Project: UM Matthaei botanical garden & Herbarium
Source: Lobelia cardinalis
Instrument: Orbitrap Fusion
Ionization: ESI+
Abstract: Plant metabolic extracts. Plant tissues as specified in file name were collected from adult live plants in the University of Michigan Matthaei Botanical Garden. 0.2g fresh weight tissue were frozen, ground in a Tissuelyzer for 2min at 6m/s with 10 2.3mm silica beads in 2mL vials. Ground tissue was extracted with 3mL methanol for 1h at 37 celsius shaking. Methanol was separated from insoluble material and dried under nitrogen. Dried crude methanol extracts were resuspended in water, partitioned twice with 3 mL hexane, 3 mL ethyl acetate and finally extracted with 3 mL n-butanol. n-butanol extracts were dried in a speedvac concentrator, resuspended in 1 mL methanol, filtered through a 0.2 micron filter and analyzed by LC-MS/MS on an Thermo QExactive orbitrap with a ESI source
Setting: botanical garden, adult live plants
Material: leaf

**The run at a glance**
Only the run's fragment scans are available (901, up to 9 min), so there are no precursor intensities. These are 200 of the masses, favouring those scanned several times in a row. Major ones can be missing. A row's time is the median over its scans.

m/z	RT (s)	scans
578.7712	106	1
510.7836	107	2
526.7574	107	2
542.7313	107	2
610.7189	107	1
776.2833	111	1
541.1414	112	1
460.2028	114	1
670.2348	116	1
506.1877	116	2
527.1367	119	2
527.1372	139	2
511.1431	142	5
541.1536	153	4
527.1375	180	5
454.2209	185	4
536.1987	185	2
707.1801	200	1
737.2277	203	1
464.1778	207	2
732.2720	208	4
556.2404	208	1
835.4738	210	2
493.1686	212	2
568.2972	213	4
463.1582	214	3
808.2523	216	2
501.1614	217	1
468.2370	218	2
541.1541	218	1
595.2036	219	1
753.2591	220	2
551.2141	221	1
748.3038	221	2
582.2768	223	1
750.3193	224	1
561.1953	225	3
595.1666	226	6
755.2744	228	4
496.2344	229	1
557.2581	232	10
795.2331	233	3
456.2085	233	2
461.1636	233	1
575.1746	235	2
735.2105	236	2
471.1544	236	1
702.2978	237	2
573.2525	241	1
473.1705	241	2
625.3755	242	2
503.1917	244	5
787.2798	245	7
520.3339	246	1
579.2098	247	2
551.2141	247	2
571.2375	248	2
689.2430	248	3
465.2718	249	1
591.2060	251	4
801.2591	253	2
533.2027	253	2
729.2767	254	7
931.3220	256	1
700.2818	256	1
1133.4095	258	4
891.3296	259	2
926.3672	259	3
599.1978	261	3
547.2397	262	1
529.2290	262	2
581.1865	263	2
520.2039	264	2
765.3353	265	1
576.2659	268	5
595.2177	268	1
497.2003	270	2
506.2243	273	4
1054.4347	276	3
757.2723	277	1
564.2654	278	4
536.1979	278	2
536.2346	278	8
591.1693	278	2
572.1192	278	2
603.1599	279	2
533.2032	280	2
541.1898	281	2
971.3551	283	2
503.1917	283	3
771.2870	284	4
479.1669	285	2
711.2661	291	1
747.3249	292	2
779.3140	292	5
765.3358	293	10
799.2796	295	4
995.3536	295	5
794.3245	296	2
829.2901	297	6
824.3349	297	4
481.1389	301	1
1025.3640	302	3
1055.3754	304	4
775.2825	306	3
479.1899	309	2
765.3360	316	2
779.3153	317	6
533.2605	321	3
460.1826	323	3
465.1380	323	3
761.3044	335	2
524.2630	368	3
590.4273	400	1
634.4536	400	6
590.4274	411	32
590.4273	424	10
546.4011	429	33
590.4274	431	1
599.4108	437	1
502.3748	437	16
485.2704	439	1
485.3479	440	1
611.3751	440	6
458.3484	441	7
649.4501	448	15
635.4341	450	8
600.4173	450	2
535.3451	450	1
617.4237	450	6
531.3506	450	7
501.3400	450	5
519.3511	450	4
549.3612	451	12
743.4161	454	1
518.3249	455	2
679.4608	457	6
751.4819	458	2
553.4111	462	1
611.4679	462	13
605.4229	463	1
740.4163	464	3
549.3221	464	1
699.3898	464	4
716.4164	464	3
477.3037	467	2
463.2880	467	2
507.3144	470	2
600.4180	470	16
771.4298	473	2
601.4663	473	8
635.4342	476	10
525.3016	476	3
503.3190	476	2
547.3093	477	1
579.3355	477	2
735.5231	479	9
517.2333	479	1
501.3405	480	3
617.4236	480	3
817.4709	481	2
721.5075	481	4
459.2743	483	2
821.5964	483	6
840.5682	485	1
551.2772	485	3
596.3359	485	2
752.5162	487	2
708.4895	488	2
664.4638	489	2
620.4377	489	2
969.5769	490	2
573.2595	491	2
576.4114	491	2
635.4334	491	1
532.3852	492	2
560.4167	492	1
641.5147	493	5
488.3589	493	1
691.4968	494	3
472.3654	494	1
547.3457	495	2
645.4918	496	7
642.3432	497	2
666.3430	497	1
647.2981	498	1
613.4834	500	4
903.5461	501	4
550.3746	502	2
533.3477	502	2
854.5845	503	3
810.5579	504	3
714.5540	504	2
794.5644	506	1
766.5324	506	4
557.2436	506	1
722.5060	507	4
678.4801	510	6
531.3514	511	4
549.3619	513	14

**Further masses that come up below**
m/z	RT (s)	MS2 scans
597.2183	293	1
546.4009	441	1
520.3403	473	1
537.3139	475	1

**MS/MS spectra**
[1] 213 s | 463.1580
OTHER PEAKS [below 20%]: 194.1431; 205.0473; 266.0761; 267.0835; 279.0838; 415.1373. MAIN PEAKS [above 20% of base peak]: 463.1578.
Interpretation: [M+Na]+ of C21H28O10; best candidate, uncertain: COc1cc(C(O)C(CO)Oc2c(OC)cc(C(O)C(O)CO)cc2OC)ccc1O.
Peaks:
- 463.1578 C21H28NaO10+ precursor
- 415.1373 C20H24NaO8+ loss of CH4O2
- 279.0838 C12H16NaO6+
- 267.0835 C11H16NaO6+
- 266.0761 C11H15NaO6+•
- 205.0473 C9H10NaO4+
Possible structures for C21H28O10 [M+Na]+ (probability):
- COc1cc(C(O)C(CO)Oc2c(OC)cc(C(O)C(O)CO)cc2OC)ccc1O, p=61%
- other, p=39%

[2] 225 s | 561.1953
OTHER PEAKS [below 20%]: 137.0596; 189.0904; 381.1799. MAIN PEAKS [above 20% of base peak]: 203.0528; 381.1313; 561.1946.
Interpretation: Likely Tanegoside (Not validated), COc1cc(C2OCC(C(OC3OC(CO)C(O)C(O)C3O)c3ccc(O)c(OC)c3)C2CO)ccc1O or a close isomer (C26H34O12, [M+Na]+).
Peaks:
- 561.1946 C26H34NaO12+ precursor
- 381.1313 C20H22NaO6+
- 203.0528 C6H12NaO6+
- 137.0596 C8H9O2+
Possible structures for C26H34O12 [M+Na]+ (probability):
- Tanegoside (Not validated), COc1cc(C2OCC(C(OC3OC(CO)C(O)C(O)C3O)c3ccc(O)c(OC)c3)C2CO)ccc1O, p=18%
- other, p=82%

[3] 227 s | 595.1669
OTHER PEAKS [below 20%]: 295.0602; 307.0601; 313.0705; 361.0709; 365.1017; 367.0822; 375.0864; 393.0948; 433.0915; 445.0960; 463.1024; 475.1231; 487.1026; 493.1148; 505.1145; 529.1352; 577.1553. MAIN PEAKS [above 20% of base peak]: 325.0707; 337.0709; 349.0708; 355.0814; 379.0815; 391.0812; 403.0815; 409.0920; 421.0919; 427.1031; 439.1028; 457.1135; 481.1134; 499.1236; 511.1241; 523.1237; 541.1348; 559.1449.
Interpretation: [M+H]+ of Vicenin 2 (C27H30O15); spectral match. O=c1cc(-c2ccc(O)cc2)oc2c(C3OC(CO)C(O)C(O)C3O)c(O)c(C3OC(CO)C(O)C(O)C3O)c(O)c12.
Peaks:
- 559.1449 C27H27O13+ loss of 2 H2O
- 541.1348 C27H25O12+ loss of 3 H2O
- 523.1237 C27H23O11+
- 511.1241 C26H23O11+
- 505.1145 C27H21O10+
- 499.1236 C25H23O11+
- 493.1148 C26H21O10+
- 481.1134 C25H21O10+
- 463.1024 C25H19O9+
- 457.1135 C23H21O10+
- 445.0960 C18H21O13+
- 433.0915 C24H17O8+
- 427.1031 C22H19O9+
- 367.0822 C20H15O7+
- 365.1017 C21H17O6+
- 355.0814 C19H15O7+
- 337.0709 C19H13O6+
- 325.0707 C18H13O6+
- 313.0705 C17H13O6+
- 307.0601 C18H11O5+
- 295.0602 C17H11O5+

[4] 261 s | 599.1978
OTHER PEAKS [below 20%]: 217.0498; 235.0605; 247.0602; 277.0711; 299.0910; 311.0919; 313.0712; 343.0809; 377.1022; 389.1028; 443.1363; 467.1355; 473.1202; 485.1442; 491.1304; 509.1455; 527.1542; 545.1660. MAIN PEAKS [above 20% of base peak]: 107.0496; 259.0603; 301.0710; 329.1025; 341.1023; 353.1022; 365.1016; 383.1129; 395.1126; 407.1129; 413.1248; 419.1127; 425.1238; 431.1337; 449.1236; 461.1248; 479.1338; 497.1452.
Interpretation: Likely Phloretin + C-Hex, C-Hex, O=C(CCc1ccc(O)cc1)c1c(O)c(C2OC(CO)C(O)C(O)C2O)c(O)c(C2OC(CO)C(O)C(O)C2O)c1O (C27H34O15, [M+H]+).
Peaks:
- 545.1660 C27H29O12+ loss of 3 H2O
- 527.1542 C27H27O11+
- 509.1455 C27H25O10+
- 497.1452 C26H25O10+
- 485.1442 C25H25O10+
- 479.1338 C26H23O9+
- 467.1355 C25H23O9+
- 449.1236 C25H21O8+
- 431.1337 C22H23O9+
- 419.1127 C24H19O7+
- 343.0809 C18H15O7+
- 341.1023 C19H17O6+
- 329.1025 C18H17O6+
- 313.0712 C17H13O6+
- 311.0919 C18H15O5+
- 301.0710 C16H13O6+
- 299.0910 C17H15O5+
- 277.0711 C14H13O6+
- 259.0603 C14H11O5+
- 247.0602 C13H11O5+
- 235.0605 C12H11O5+
- 217.0498 C12H9O4+
- 107.0496 C7H7O+ hydroxybenzyl
Possible structures for C27H34O15 [M+H]+ (probability):
- Phloretin + C-Hex, C-Hex, O=C(CCc1ccc(O)cc1)c1c(O)c(C2OC(CO)C(O)C(O)C2O)c(O)c(C2OC(CO)C(O)C(O)C2O)c1O, p=75%
- O=C(CCc1cc(C2OC(CO)C(O)C(O)C2O)c(O)c(C2OC(CO)C(O)C(O)C2O)c1)c1c(O)cc(O)cc1O, p=4%
- other, p=21%

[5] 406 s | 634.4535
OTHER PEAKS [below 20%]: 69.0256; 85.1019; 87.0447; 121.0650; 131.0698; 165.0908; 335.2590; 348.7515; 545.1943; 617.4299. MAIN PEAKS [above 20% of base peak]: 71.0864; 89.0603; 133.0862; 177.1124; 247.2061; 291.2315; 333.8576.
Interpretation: Level 3: C33H60O10 | [M+NH4]+ | Nonoxynol-9 or isomer | CCCCCCCCCc1ccc(OCCOCCOCCOCCOCCOCCOCCOCCOCCO)cc1.
Peaks:
- 335.2590 C21H35O3+
- 291.2315 C19H31O2+
- 247.2061 C17H27O+
- 177.1124 C8H17O4+
- 165.0908 C10H13O2+
- 133.0862 C6H13O3+
- 131.0698 C6H11O3+
- 121.0650 C8H9O+
- 89.0603 C4H9O2+
- 87.0447 C4H7O2+
- 85.1019 C6H13+
- 71.0864 C5H11+

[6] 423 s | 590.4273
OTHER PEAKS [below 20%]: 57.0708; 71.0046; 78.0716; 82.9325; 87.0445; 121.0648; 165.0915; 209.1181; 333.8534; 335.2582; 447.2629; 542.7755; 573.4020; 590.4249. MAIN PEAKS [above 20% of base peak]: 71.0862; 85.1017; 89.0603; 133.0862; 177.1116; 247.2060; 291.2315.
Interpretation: [M+NH4]+ of C31H56O9; a weak lead is CCCCCCCCCc1ccc(OCCOCCOCCOCCOCCOCCOCCOCCO)cc1 or something close to it.
Peaks:
- 590.4249 C31H60NO9+ precursor
- 573.4020 C31H57O9+ loss of NH3
- 291.2315 C19H31O2+
- 247.2060 C17H27O+
- 209.1181 C12H17O3+
- 165.0915 C10H13O2+
- 121.0648 C8H9O+
- 87.0445 C4H7O2+
- 85.1017 C6H13+
- 71.0862 C5H11+
- 57.0708 C4H9+
Possible structures for C31H56O9 [M+NH4]+ (probability):
- CCCCCCCCCc1ccc(OCCOCCOCCOCCOCCOCCOCCOCCO)cc1, p=42%
- CCCCCCC(C)(C)c1ccc(OCCOCCOCCOCCOCCOCCOCCOCCO)cc1, p=7%
- CCC(C)CCC(CC)c1ccc(OCCOCCOCCOCCOCCOCCOCCOCCO)cc1, p=3%
- other, p=48%

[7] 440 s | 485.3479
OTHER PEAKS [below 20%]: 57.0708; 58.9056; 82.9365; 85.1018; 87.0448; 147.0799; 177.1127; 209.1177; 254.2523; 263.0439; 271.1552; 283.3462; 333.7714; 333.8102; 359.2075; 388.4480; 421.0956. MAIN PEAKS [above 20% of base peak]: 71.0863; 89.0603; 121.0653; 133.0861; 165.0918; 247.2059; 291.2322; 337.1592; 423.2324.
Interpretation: [M+H]+ of C27H48O7; a weak lead is CCCCCCCCCc1ccc(OCCOCCOCCOCCOCCOCCO)cc1 or something close to it. A better scan would help confirm this.
Peaks:
- 359.2075 C18H31O7+
- 291.2322 C19H31O2+
- 271.1552 C14H23O5+
- 247.2059 C17H27O+
- 209.1177 C12H17O3+
- 165.0918 C10H13O2+
- 147.0799 C10H11O+
- 121.0653 C8H9O+
- 87.0448 C4H7O2+
- 85.1018 C6H13+
- 71.0863 C5H11+
- 57.0708 C4H9+
Possible structures for C27H48O7 [M+H]+ (probability):
- CCCCCCCCCc1ccc(OCCOCCOCCOCCOCCOCCO)cc1, p=26%
- CCCCCCC(C)(C)c1ccc(OCCOCCOCCOCCOCCOCCO)cc1, p=10%
- CCC(C)CCC(CC)c1ccc(OCCOCCOCCOCCOCCOCCO)cc1, p=3%
- other, p=61%

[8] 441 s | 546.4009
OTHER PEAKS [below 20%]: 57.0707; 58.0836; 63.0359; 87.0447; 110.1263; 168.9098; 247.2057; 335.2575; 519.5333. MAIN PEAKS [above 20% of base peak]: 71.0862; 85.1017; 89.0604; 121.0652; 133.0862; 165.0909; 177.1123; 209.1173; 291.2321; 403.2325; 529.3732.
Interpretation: [M+NH4]+ of C29H52O8; a weak lead is CCCCCCCCCc1ccc(OCCOCCOCCOCCOCCOCCOCCO)cc1 or something close to it.
Peaks:
- 529.3732 C29H53O8+ loss of NH3
- 403.2325 C20H35O8+
- 291.2321 C19H31O2+
- 247.2057 C17H27O+
- 209.1173 C12H17O3+
- 165.0909 C10H13O2+
- 121.0652 C8H9O+
- 87.0447 C4H7O2+
- 85.1017 C6H13+
- 71.0862 C5H11+
- 57.0707 C4H9+
Possible structures for C29H52O8 [M+NH4]+ (probability):
- CCCCCCCCCc1ccc(OCCOCCOCCOCCOCCOCCOCCO)cc1, p=22%
- CCCCCCC(C)(C)c1ccc(OCCOCCOCCOCCOCCOCCOCCO)cc1, p=18%
- other, p=60%

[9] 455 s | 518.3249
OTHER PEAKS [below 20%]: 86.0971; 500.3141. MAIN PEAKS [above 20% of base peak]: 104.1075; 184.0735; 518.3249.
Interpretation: Level 3: LPC 18:3 | C26H48NO7P | [M+H]+.
Peaks:
- 518.3249 C26H49NO7P+ precursor
- 500.3141 C26H47NO6P+ loss of H2O
- 184.0735 C5H15NO4P+
- 104.1075 C5H14NO+
- 86.0971 C5H12N+

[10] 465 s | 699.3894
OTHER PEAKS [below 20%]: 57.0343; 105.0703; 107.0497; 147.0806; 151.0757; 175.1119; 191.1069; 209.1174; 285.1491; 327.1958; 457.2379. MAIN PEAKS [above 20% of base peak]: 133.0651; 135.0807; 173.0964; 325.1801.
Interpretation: [M+H]+ of C43H54O8; a weak lead is CCCCOCC(O)COc1ccc(C(C)(C)c2ccc(OCC(O)COc3ccc(C(C)(C)c4ccc(OCC5CO5)cc4)cc3)cc2)cc1 or something close to it.
Peaks:
- 457.2379 C30H33O4+
- 325.1801 C21H25O3+
- 209.1174 C12H17O3+
- 191.1069 C12H15O2+
- 173.0964 C12H13O+
- 151.0757 C9H11O2+
- 147.0806 C10H11O+
- 135.0807 C9H11O+
- 133.0651 C9H9O+
- 107.0497 C7H7O+
- 105.0703 C8H9+
Possible structures for C43H54O8 [M+H]+ (probability):
- CCCCOCC(O)COc1ccc(C(C)(C)c2ccc(OCC(O)COc3ccc(C(C)(C)c4ccc(OCC5CO5)cc4)cc3)cc2)cc1, p=40%
- CC(C)COCC(O)COc1ccc(C(C)(C)c2ccc(OCC(O)COc3ccc(C(C)(C)c4ccc(OCC5CO5)cc4)cc3)cc2)cc1, p=12%
- other, p=48%

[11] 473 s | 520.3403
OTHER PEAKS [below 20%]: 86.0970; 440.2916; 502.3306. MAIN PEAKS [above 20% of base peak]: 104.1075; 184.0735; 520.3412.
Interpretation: [M+H]+ of LPC 18:2, C26H50NO7P (rule-based lipid annotation).
Peaks:
- 520.3412 C26H51NO7P+ precursor
- 502.3306 C26H49NO6P+ loss of H2O
- 184.0735 C5H15NO4P+
- 104.1075 C5H14NO+
- 86.0970 C5H12N+

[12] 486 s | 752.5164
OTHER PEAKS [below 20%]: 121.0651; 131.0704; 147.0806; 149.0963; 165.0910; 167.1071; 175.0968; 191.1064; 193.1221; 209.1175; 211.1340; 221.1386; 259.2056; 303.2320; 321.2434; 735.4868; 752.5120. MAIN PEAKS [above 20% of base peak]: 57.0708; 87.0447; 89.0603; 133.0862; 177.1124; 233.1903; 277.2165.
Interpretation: Likely CC(C)(C)CC(C)(C)c1ccc(OCCOCCOCCOCCOCCOCCOCCOCCOCCOCCOCCOCCO)cc1 (C38H70O13, [M+NH4]+). Class: Benzene and substituted derivatives.
Peaks:
- 752.5120 C38H74NO13+ precursor
- 735.4868 C38H71O13+ loss of NH3
- 321.2434 C20H33O3+
- 277.2165 C18H29O2+
- 259.2056 C18H27O+
- 233.1903 C16H25O+
- 221.1386 C10H21O5+
- 211.1340 C12H19O3+
- 209.1175 C12H17O3+
- 191.1064 C12H15O2+
- 177.1124 C8H17O4+
- 175.0968 C8H15O4+
- 165.0910 C10H13O2+
- 149.0963 C10H13O+
- 147.0806 C10H11O+
- 133.0862 C6H13O3+
- 131.0704 C6H11O3+
- 121.0651 C8H9O+
- 89.0603 C4H9O2+
- 87.0447 C4H7O2+
- 57.0708 C4H9+
Possible structures for C38H70O13 [M+NH4]+ (probability):
- CC(C)(C)CC(C)(C)c1ccc(OCCOCCOCCOCCOCCOCCOCCOCCOCCOCCOCCOCCO)cc1, p=73%
- CCCCCCCCc1ccc(OCCOCCOCCOCCOCCOCCOCCOCCOCCOCCOCCOCCO)cc1, p=4%
- other, p=23%

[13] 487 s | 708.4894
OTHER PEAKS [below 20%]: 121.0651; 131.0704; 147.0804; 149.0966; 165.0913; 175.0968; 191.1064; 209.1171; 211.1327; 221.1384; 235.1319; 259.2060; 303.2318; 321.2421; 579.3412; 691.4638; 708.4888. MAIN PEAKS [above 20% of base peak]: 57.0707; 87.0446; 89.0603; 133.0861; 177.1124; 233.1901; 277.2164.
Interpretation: [M+NH4]+ of C36H66O12; best candidate, uncertain: Octoxynol-11, CC(C)(C)CC(C)(C)c1ccc(OCCOCCOCCOCCOCCOCCOCCOCCOCCOCCOCCO)cc1. Class: Benzene and substituted derivatives.
Peaks:
- 708.4888 C36H70NO12+ precursor
- 691.4638 C36H67O12+ loss of NH3
- 321.2421 C20H33O3+
- 303.2318 C20H31O2+
- 277.2164 C18H29O2+
- 259.2060 C18H27O+
- 233.1901 C16H25O+
- 221.1384 C10H21O5+
- 209.1171 C12H17O3+
- 191.1064 C12H15O2+
- 177.1124 C8H17O4+
- 175.0968 C8H15O4+
- 165.0913 C10H13O2+
- 147.0804 C10H11O+
- 133.0861 C6H13O3+
- 131.0704 C6H11O3+
- 121.0651 C8H9O+
- 89.0603 C4H9O2+
- 87.0446 C4H7O2+
- 57.0707 C4H9+
Possible structures for C36H66O12 [M+NH4]+ (probability):
- Octoxynol-11, CC(C)(C)CC(C)(C)c1ccc(OCCOCCOCCOCCOCCOCCOCCOCCOCCOCCOCCO)cc1, p=65%
- CCCCCCCCc1ccc(OCCOCCOCCOCCOCCOCCOCCOCCOCCOCCOCCO)cc1, p=3%
- other, p=32%

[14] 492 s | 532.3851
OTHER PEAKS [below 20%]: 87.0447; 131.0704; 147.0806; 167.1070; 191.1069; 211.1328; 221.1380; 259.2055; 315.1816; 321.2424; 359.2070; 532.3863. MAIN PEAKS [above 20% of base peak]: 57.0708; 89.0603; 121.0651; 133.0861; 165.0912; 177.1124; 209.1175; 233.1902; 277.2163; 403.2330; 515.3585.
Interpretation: Likely CC(C)(C)CC(C)(C)c1ccc(OCCOCCOCCOCCOCCOCCOCCO)cc1 (C28H50O8, [M+NH4]+). Class: Benzene and substituted derivatives.
Peaks:
- 532.3863 C28H54NO8+ precursor
- 515.3585 C28H51O8+ loss of NH3
- 403.2330 C20H35O8+
- 359.2070 C18H31O7+
- 315.1816 C16H27O6+
- 277.2163 C18H29O2+
- 233.1902 C16H25O+
- 209.1175 C12H17O3+
- 191.1069 C12H15O2+
- 165.0912 C10H13O2+
- 147.0806 C10H11O+
- 131.0704 C6H11O3+
- 121.0651 C8H9O+
- 87.0447 C4H7O2+
- 57.0708 C4H9+
Possible structures for C28H50O8 [M+NH4]+ (probability):
- CC(C)(C)CC(C)(C)c1ccc(OCCOCCOCCOCCOCCOCCOCCO)cc1, p=79%
- other, p=21%

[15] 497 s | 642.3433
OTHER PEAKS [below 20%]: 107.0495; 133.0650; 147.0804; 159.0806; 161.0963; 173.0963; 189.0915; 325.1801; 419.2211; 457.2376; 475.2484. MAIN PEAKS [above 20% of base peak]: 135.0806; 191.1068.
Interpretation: Likely CC(C)(c1ccc(OCC(O)COc2ccc(C(C)(C)c3ccc(OCC4CO4)cc3)cc2)cc1)c1ccc(OCC2CO2)cc1 (C39H44O7, [M+NH4]+).
Peaks:
- 475.2484 C30H35O5+
- 325.1801 C21H25O3+
- 191.1068 C12H15O2+
- 173.0963 C12H13O+
- 161.0963 C11H13O+
- 159.0806 C11H11O+
- 147.0804 C10H11O+
- 135.0806 C9H11O+
- 133.0650 C9H9O+
Possible structures for C39H44O7 [M+NH4]+ (probability):
- CC(C)(c1ccc(OCC(O)COc2ccc(C(C)(C)c3ccc(OCC4CO4)cc3)cc2)cc1)c1ccc(OCC2CO2)cc1, p=70%
- other, p=30%

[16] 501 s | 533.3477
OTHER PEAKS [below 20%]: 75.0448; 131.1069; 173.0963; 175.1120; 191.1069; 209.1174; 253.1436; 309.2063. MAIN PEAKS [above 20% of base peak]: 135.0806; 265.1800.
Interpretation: Likely CCCCOCCOCC(O)COc1ccc(C(C)(C)c2ccc(OCC(O)COCCCC)cc2)cc1 (C31H48O7, [M+H]+).
Peaks:
- 309.2063 C18H29O4+
- 265.1800 C16H25O3+
- 253.1436 C14H21O4+
- 191.1069 C12H15O2+
- 175.1120 C12H15O+
- 173.0963 C12H13O+
- 135.0806 C9H11O+
- 131.1069 C7H15O2+
- 75.0448 C3H7O2+
Possible structures for C31H48O7 [M+H]+ (probability):
- CCCCOCCOCC(O)COc1ccc(C(C)(C)c2ccc(OCC(O)COCCCC)cc2)cc1, p=74%
- other, p=26%

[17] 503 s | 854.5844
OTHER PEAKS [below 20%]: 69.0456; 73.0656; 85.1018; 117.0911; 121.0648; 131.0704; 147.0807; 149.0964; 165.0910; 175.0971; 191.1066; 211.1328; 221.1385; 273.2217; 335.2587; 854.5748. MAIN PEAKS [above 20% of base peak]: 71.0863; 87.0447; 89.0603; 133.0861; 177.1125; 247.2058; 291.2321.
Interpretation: [M+NH4]+ of C43H80O15; a weak lead is CCCCCCCCCc1ccc(OCCOCCOCCOCCOCCOCCOCCOCCOCCOCCOCCOCCOCCOCCO)cc1 or something close to it.
Peaks:
- 854.5748 C43H84NO15+ precursor
- 291.2321 C19H31O2+
- 273.2217 C19H29O+
- 247.2058 C17H27O+
- 177.1125 C8H17O4+
- 175.0971 C8H15O4+
- 165.0910 C10H13O2+
- 149.0964 C10H13O+
- 147.0807 C10H11O+
- 133.0861 C6H13O3+
- 131.0704 C6H11O3+
- 121.0648 C8H9O+
- 117.0911 C6H13O2+
- 89.0603 C4H9O2+
- 87.0447 C4H7O2+
- 85.1018 C6H13+
- 71.0863 C5H11+
Possible structures for C43H80O15 [M+NH4]+ (probability):
- CCCCCCCCCc1ccc(OCCOCCOCCOCCOCCOCCOCCOCCOCCOCCOCCOCCOCCOCCO)cc1, p=33%
- CCC(C)CCC(CC)c1ccc(OCCOCCOCCOCCOCCOCCOCCOCCOCCOCCOCCOCCOCCOCCO)cc1, p=6%
- CCCCCCC(C)(C)c1ccc(OCCOCCOCCOCCOCCOCCOCCOCCOCCOCCOCCOCCOCCOCCO)cc1, p=4%
- other, p=57%

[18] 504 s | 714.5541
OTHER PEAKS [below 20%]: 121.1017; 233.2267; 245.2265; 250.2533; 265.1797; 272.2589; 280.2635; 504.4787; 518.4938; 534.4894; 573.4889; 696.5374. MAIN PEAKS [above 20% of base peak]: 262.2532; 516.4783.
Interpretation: A weak lead: HexCer 34:2;O3, C40H75NO9, [M+H]+.
Peaks:
- 573.4889 C37H65O4+
- 534.4894 C34H64NO3+
- 518.4938 C34H64NO2+
- 516.4783 C34H62NO2+
- 280.2635 C18H34NO+
- 272.2589 C16H34NO2+
- 262.2532 C18H32N+
- 250.2533 C17H32N+
- 245.2265 C18H29+
- 233.2267 C17H29+
- 121.1017 C9H13+

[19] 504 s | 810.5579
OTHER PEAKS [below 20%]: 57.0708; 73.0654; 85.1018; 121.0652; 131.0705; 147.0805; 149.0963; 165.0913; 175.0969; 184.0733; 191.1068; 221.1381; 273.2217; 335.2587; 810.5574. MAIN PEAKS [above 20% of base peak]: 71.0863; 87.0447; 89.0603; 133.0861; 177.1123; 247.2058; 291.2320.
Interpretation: [M+NH4]+ of C41H76O14; a weak lead is CCCCCCCCCc1ccc(OCCOCCOCCOCCOCCOCCOCCOCCOCCOCCOCCOCCOCCO)cc1 or something close to it.
Peaks:
- 810.5574 C41H80NO14+ precursor
- 335.2587 C21H35O3+
- 291.2320 C19H31O2+
- 273.2217 C19H29O+
- 247.2058 C17H27O+
- 221.1381 C10H21O5+
- 177.1123 C8H17O4+
- 175.0969 C8H15O4+
- 165.0913 C10H13O2+
- 147.0805 C10H11O+
- 133.0861 C6H13O3+
- 131.0705 C6H11O3+
- 121.0652 C8H9O+
- 89.0603 C4H9O2+
- 87.0447 C4H7O2+
- 85.1018 C6H13+
- 71.0863 C5H11+
- 57.0708 C4H9+
Possible structures for C41H76O14 [M+NH4]+ (probability):
- CCCCCCCCCc1ccc(OCCOCCOCCOCCOCCOCCOCCOCCOCCOCCOCCOCCOCCO)cc1, p=23%
- CCCCCCC(C)(C)c1ccc(OCCOCCOCCOCCOCCOCCOCCOCCOCCOCCOCCOCCOCCO)cc1, p=5%
- CCC(C)CCC(CC)c1ccc(OCCOCCOCCOCCOCCOCCOCCOCCOCCOCCOCCOCCOCCO)cc1, p=5%
- CCCCCC(C)(CC)c1ccc(OCCOCCOCCOCCOCCOCCOCCOCCOCCOCCOCCOCCOCCO)cc1, p=3%
- other, p=64%

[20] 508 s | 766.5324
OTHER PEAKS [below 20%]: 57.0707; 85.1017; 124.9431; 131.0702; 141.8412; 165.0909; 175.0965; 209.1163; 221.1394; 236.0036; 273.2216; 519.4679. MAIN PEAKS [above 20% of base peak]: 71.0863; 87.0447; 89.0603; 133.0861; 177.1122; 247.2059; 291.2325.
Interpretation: [M+NH4]+ of C39H72O13; a weak lead is CCCCCCCCCc1ccc(OCCOCCOCCOCCOCCOCCOCCOCCOCCOCCOCCOCCO)cc1 or something close to it.
Peaks:
- 291.2325 C19H31O2+
- 273.2216 C19H29O+
- 247.2059 C17H27O+
- 236.0036 C6H6NO9+
- 221.1394 C10H21O5+
- 177.1122 C8H17O4+
- 175.0965 C8H15O4+
- 165.0909 C10H13O2+
- 133.0861 C6H13O3+
- 131.0702 C6H11O3+
- 89.0603 C4H9O2+
- 87.0447 C4H7O2+
- 85.1017 C6H13+
- 71.0863 C5H11+
- 57.0707 C4H9+
Possible structures for C39H72O13 [M+NH4]+ (probability):
- CCCCCCCCCc1ccc(OCCOCCOCCOCCOCCOCCOCCOCCOCCOCCOCCOCCO)cc1, p=34%
- CCCCCCC(C)(C)c1ccc(OCCOCCOCCOCCOCCOCCOCCOCCOCCOCCOCCOCCO)cc1, p=10%
- CCC(C)CCC(CC)c1ccc(OCCOCCOCCOCCOCCOCCOCCOCCOCCOCCOCCOCCO)cc1, p=6%
- CCCCC(CCCC)c1ccc(OCCOCCOCCOCCOCCOCCOCCOCCOCCOCCOCCOCCO)cc1, p=3%
- other, p=47%

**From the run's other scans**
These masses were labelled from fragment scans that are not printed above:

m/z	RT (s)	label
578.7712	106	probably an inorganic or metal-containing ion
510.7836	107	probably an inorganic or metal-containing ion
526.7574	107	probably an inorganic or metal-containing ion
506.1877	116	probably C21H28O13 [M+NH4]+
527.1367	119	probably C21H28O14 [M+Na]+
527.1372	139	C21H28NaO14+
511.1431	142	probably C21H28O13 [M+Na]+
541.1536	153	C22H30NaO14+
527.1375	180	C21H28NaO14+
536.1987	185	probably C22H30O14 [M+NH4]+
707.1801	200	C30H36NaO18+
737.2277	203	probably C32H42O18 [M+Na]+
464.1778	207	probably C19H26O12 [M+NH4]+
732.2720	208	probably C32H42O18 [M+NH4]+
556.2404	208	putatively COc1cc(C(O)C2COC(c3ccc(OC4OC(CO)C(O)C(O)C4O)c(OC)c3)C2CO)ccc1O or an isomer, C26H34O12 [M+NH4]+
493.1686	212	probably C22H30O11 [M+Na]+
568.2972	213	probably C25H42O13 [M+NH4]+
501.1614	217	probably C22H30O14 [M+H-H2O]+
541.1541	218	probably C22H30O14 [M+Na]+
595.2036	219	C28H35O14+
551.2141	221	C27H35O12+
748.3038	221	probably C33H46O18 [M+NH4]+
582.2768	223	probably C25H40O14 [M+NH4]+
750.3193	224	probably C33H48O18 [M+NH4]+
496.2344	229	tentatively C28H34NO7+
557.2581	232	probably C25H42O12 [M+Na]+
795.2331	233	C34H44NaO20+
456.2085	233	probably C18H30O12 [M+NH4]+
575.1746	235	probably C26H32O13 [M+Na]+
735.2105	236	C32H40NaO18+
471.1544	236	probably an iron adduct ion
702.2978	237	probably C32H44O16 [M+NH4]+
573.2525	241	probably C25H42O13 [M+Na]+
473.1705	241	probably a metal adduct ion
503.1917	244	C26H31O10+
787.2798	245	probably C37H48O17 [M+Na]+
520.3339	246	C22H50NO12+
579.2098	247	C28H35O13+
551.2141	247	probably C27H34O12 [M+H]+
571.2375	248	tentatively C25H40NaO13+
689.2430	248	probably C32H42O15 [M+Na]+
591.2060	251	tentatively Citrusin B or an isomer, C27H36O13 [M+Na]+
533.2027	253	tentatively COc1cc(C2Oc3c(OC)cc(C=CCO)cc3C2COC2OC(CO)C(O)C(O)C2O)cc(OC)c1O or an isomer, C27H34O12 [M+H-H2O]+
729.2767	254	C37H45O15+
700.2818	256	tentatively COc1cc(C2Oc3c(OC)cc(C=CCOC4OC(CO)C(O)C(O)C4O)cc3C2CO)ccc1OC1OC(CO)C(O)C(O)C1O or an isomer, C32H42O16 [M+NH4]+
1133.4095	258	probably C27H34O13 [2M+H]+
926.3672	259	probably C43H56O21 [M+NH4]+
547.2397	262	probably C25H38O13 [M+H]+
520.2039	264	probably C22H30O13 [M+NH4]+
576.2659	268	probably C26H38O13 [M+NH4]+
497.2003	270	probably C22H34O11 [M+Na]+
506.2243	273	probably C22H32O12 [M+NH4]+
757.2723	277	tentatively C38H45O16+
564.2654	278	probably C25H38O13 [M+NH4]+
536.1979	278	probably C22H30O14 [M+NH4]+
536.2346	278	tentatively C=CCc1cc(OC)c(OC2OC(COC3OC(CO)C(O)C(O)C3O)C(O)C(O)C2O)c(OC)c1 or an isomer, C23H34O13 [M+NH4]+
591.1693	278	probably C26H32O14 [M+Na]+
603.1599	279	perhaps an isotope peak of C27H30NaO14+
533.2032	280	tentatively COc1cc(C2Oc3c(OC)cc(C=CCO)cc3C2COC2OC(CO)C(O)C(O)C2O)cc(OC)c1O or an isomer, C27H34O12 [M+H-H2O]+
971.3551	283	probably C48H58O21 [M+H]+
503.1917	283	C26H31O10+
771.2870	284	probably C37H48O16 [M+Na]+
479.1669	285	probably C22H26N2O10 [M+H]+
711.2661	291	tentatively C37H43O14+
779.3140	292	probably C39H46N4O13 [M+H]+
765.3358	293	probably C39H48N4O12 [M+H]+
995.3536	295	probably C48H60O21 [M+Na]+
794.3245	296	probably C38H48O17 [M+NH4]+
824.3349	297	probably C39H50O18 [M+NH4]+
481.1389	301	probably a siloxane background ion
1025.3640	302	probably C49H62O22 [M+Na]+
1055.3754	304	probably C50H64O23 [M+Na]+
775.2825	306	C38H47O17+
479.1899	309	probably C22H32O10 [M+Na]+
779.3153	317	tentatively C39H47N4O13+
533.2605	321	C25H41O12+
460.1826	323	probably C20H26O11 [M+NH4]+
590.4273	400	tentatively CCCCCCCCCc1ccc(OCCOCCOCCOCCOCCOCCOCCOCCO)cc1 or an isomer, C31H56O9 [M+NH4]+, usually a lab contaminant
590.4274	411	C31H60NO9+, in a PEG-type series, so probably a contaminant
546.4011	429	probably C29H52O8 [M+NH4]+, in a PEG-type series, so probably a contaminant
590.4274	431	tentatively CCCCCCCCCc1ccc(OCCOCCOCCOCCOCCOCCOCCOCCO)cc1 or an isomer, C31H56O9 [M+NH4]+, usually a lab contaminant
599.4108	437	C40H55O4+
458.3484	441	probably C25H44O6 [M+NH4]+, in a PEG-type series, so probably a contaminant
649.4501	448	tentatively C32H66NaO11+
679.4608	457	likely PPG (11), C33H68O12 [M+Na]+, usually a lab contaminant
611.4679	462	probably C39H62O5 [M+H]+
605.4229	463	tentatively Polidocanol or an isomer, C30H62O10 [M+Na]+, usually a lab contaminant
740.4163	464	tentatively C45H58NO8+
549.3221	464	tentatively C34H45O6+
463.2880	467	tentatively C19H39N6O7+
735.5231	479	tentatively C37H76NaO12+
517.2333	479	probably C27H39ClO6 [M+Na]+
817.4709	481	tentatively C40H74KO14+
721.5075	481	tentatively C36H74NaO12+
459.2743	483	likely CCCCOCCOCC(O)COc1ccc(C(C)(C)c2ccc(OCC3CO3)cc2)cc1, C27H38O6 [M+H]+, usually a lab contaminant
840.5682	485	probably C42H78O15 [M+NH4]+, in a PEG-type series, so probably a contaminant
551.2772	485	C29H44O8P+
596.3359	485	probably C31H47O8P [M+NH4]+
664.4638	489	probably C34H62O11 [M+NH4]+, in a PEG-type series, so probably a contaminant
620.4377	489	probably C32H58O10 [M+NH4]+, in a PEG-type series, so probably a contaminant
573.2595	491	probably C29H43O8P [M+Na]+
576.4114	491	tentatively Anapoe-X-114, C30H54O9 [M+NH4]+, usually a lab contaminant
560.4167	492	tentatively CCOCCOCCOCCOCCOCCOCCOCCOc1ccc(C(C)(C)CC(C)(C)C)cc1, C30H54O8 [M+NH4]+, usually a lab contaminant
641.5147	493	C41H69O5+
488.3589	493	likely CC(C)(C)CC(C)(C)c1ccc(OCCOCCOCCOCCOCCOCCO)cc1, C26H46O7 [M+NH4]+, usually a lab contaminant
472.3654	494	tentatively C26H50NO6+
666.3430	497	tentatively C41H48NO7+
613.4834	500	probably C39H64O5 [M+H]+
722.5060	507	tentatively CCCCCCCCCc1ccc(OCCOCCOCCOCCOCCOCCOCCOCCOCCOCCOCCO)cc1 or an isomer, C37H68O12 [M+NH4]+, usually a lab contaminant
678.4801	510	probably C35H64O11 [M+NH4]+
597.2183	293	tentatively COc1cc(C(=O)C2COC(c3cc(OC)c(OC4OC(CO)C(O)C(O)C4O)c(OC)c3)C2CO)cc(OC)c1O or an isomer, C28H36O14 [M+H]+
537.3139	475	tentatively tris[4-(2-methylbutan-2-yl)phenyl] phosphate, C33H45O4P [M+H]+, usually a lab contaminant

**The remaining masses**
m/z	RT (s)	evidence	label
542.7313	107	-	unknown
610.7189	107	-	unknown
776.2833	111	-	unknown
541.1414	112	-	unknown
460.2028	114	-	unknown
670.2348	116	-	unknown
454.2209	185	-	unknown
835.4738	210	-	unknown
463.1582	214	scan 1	tentatively COc1cc(C(O)C(CO)Oc2c(OC)cc(C(O)C(O)CO)cc2OC)ccc1O, C21H28O10 [M+Na]+
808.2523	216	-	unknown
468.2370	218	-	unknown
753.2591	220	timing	probably [M+Na]+ of the molecule that gives 748.3038 (C33H46O18)
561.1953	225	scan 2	likely Tanegoside (Not validated) or an isomer, C26H34O12 [M+Na]+
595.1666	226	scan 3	putatively Vicenin 2, C27H30O15 [M+H]+
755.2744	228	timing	probably [M+Na]+ of the molecule that gives 750.3193 (C33H48O18)
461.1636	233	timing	probably [M+Na]+ of the molecule that gives 456.2085 (C18H30O12)
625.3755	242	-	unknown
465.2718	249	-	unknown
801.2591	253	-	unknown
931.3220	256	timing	probably [M+Na]+ of the molecule that gives 926.3672 (C43H56O21)
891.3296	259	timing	probably [M+H-H2O]+ of the molecule that gives 926.3672 (C43H56O21)
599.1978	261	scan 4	likely Phloretin + C-Hex, C-Hex, C27H34O15 [M+H]+
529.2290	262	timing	probably [M+H-H2O]+ of the molecule that gives 547.2397 (C25H38O13)
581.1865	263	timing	probably [M+H-H2O]+ of the molecule that gives 599.1978 (likely Phloretin + C-Hex, C-Hex)
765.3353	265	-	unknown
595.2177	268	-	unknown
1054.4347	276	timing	probably [2M+NH4]+ of the molecule that gives 536.2346 (C23H34O13)
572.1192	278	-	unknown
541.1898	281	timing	probably [M+Na]+ of the molecule that gives 536.2346 (C23H34O13)
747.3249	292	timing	probably [M+H-H2O]+ of the molecule that gives 765.3358 (C39H48N4O12)
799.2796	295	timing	probably [M+Na]+ of the molecule that gives 794.3245 (C38H48O17)
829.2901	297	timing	probably [M+Na]+ of the molecule that gives 824.3349 (C39H50O18)
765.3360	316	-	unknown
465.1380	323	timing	probably [M+Na]+ of the molecule that gives 460.1826 (C20H26O11)
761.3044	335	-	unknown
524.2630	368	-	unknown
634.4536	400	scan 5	tentatively Nonoxynol-9 or an isomer, C33H60O10 [M+NH4]+, usually a lab contaminant
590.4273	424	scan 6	tentatively CCCCCCCCCc1ccc(OCCOCCOCCOCCOCCOCCOCCOCCO)cc1 or an isomer, C31H56O9 [M+NH4]+, usually a lab contaminant
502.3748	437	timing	probably [M+NH4]+ of the molecule that gives 485.3479 (tentatively CCCCCCCCCc1ccc(OCCOCCOCCOCCOCCOCCO)cc1 or an isomer), usually a lab contaminant
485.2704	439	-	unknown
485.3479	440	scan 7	tentatively CCCCCCCCCc1ccc(OCCOCCOCCOCCOCCOCCO)cc1 or an isomer, C27H48O7 [M+H]+, usually a lab contaminant
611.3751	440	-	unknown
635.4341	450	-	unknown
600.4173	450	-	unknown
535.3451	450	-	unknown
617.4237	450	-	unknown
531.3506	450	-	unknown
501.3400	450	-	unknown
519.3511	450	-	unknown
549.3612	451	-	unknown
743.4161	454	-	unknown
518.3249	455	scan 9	LPC 18:3, C26H48NO7P [M+H]+
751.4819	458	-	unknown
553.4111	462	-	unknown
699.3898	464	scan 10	tentatively CCCCOCC(O)COc1ccc(C(C)(C)c2ccc(OCC(O)COc3ccc(C(C)(C)c4ccc(OCC5CO5)cc4)cc3)cc2)cc1 or an isomer, C43H54O8 [M+H]+
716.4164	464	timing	probably [M+NH4]+ of the molecule that gives 699.3898 (C43H54O8)
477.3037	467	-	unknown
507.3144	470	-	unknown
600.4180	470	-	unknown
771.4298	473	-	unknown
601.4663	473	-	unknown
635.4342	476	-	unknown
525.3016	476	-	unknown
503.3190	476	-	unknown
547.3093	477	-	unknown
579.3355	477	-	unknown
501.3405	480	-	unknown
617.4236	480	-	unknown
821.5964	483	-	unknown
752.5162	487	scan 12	likely CC(C)(C)CC(C)(C)c1ccc(OCCOCCOCCOCCOCCOCCOCCOCCOCCOCCOCCOCCO)cc1, C38H70O13 [M+NH4]+, usually a lab contaminant
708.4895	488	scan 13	tentatively Octoxynol-11, C36H66O12 [M+NH4]+, usually a lab contaminant
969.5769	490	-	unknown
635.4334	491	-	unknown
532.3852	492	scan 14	likely CC(C)(C)CC(C)(C)c1ccc(OCCOCCOCCOCCOCCOCCOCCO)cc1, C28H50O8 [M+NH4]+, usually a lab contaminant
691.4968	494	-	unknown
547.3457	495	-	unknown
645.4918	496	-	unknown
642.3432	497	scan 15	likely CC(C)(c1ccc(OCC(O)COc2ccc(C(C)(C)c3ccc(OCC4CO4)cc3)cc2)cc1)c1ccc(OCC2CO2)cc1, C39H44O7 [M+NH4]+, usually a lab contaminant
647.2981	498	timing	probably [M+Na]+ of the molecule that gives 642.3432 (C39H44O7), usually a lab contaminant
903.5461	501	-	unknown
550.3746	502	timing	probably [M+NH4]+ of the molecule that gives 533.3477 (C31H48O7), usually a lab contaminant
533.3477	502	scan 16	likely CCCCOCCOCC(O)COc1ccc(C(C)(C)c2ccc(OCC(O)COCCCC)cc2)cc1, C31H48O7 [M+H]+, usually a lab contaminant
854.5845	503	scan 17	tentatively CCCCCCCCCc1ccc(OCCOCCOCCOCCOCCOCCOCCOCCOCCOCCOCCOCCOCCOCCO)cc1 or an isomer, C43H80O15 [M+NH4]+, usually a lab contaminant
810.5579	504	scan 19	tentatively CCCCCCCCCc1ccc(OCCOCCOCCOCCOCCOCCOCCOCCOCCOCCOCCOCCOCCO)cc1 or an isomer, C41H76O14 [M+NH4]+, usually a lab contaminant
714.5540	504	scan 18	tentatively HexCer 34:2;O3, C40H75NO9 [M+H]+
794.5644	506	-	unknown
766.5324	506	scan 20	tentatively CCCCCCCCCc1ccc(OCCOCCOCCOCCOCCOCCOCCOCCOCCOCCOCCOCCO)cc1 or an isomer, C39H72O13 [M+NH4]+, usually a lab contaminant
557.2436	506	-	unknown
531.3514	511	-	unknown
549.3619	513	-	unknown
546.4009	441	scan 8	tentatively CCCCCCCCCc1ccc(OCCOCCOCCOCCOCCOCCOCCO)cc1 or an isomer, C29H52O8 [M+NH4]+, usually a lab contaminant
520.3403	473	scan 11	LPC 18:2, C26H50NO7P [M+H]+

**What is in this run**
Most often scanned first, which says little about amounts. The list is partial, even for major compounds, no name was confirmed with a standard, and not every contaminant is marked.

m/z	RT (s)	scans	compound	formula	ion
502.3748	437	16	tentatively CCCCCCCCCc1ccc(OCCOCCOCCOCCOCCOCCO)cc1 or an isomer, usually a lab contaminant	C27H48O7	probably [M+NH4]+
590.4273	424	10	tentatively CCCCCCCCCc1ccc(OCCOCCOCCOCCOCCOCCOCCOCCO)cc1 or an isomer, usually a lab contaminant	C31H56O9	[M+NH4]+
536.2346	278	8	tentatively C=CCc1cc(OC)c(OC2OC(COC3OC(CO)C(O)C(O)C3O)C(O)C(O)C2O)c(OC)c1 or an isomer	C23H34O13	[M+NH4]+
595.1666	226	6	putatively Vicenin 2	C27H30O15	[M+H]+
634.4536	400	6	tentatively Nonoxynol-9 or an isomer, usually a lab contaminant	C33H60O10	[M+NH4]+
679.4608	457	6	likely PPG (11), usually a lab contaminant	C33H68O12	[M+Na]+
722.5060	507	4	tentatively CCCCCCCCCc1ccc(OCCOCCOCCOCCOCCOCCOCCOCCOCCOCCOCCO)cc1 or an isomer, usually a lab contaminant	C37H68O12	[M+NH4]+
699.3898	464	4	tentatively CCCCOCC(O)COc1ccc(C(C)(C)c2ccc(OCC(O)COc3ccc(C(C)(C)c4ccc(OCC5CO5)cc4)cc3)cc2)cc1 or an isomer	C43H54O8	[M+H]+
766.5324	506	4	tentatively CCCCCCCCCc1ccc(OCCOCCOCCOCCOCCOCCOCCOCCOCCOCCOCCOCCO)cc1 or an isomer, usually a lab contaminant	C39H72O13	[M+NH4]+
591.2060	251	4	tentatively Citrusin B or an isomer	C27H36O13	[M+Na]+
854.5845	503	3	tentatively CCCCCCCCCc1ccc(OCCOCCOCCOCCOCCOCCOCCOCCOCCOCCOCCOCCOCCOCCO)cc1 or an isomer, usually a lab contaminant	C43H80O15	[M+NH4]+
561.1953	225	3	likely Tanegoside (Not validated) or an isomer	C26H34O12	[M+Na]+
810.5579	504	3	tentatively CCCCCCCCCc1ccc(OCCOCCOCCOCCOCCOCCOCCOCCOCCOCCOCCOCCOCCO)cc1 or an isomer, usually a lab contaminant	C41H76O14	[M+NH4]+
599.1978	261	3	likely Phloretin + C-Hex, C-Hex	C27H34O15	[M+H]+
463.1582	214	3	tentatively COc1cc(C(O)C(CO)Oc2c(OC)cc(C(O)C(O)CO)cc2OC)ccc1O	C21H28O10	[M+Na]+
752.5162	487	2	likely CC(C)(C)CC(C)(C)c1ccc(OCCOCCOCCOCCOCCOCCOCCOCCOCCOCCOCCOCCO)cc1, usually a lab contaminant	C38H70O13	[M+NH4]+
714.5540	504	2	tentatively HexCer 34:2;O3	C40H75NO9	[M+H]+
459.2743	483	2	likely CCCCOCCOCC(O)COc1ccc(C(C)(C)c2ccc(OCC3CO3)cc2)cc1, usually a lab contaminant	C27H38O6	[M+H]+
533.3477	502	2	likely CCCCOCCOCC(O)COc1ccc(C(C)(C)c2ccc(OCC(O)COCCCC)cc2)cc1, usually a lab contaminant	C31H48O7	[M+H]+
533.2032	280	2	tentatively COc1cc(C2Oc3c(OC)cc(C=CCO)cc3C2COC2OC(CO)C(O)C(O)C2O)cc(OC)c1O or an isomer	C27H34O12	[M+H-H2O]+
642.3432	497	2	likely CC(C)(c1ccc(OCC(O)COc2ccc(C(C)(C)c3ccc(OCC4CO4)cc3)cc2)cc1)c1ccc(OCC2CO2)cc1, usually a lab contaminant	C39H44O7	[M+NH4]+
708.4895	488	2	tentatively Octoxynol-11, usually a lab contaminant	C36H66O12	[M+NH4]+
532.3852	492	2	likely CC(C)(C)CC(C)(C)c1ccc(OCCOCCOCCOCCOCCOCCOCCO)cc1, usually a lab contaminant	C28H50O8	[M+NH4]+
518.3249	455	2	LPC 18:3	C26H48NO7P	[M+H]+
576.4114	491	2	tentatively Anapoe-X-114, usually a lab contaminant	C30H54O9	[M+NH4]+
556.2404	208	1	putatively COc1cc(C(O)C2COC(c3ccc(OC4OC(CO)C(O)C(O)C4O)c(OC)c3)C2CO)ccc1O or an isomer	C26H34O12	[M+NH4]+
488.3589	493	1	likely CC(C)(C)CC(C)(C)c1ccc(OCCOCCOCCOCCOCCOCCO)cc1, usually a lab contaminant	C26H46O7	[M+NH4]+
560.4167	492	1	tentatively CCOCCOCCOCCOCCOCCOCCOCCOc1ccc(C(C)(C)CC(C)(C)C)cc1, usually a lab contaminant	C30H54O8	[M+NH4]+
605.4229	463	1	tentatively Polidocanol or an isomer, usually a lab contaminant	C30H62O10	[M+Na]+
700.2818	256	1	tentatively COc1cc(C2Oc3c(OC)cc(C=CCOC4OC(CO)C(O)C(O)C4O)cc3C2CO)ccc1OC1OC(CO)C(O)C(O)C1O or an isomer	C32H42O16	[M+NH4]+
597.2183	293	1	tentatively COc1cc(C(=O)C2COC(c3cc(OC)c(OC4OC(CO)C(O)C(O)C4O)c(OC)c3)C2CO)cc(OC)c1O or an isomer	C28H36O14	[M+H]+
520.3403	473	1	LPC 18:2	C26H50NO7P	[M+H]+
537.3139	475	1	tentatively tris[4-(2-methylbutan-2-yl)phenyl] phosphate, usually a lab contaminant	C33H45O4P	[M+H]+
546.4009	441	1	tentatively CCCCCCCCCc1ccc(OCCOCCOCCOCCOCCOCCOCCO)cc1 or an isomer, usually a lab contaminant	C29H52O8	[M+NH4]+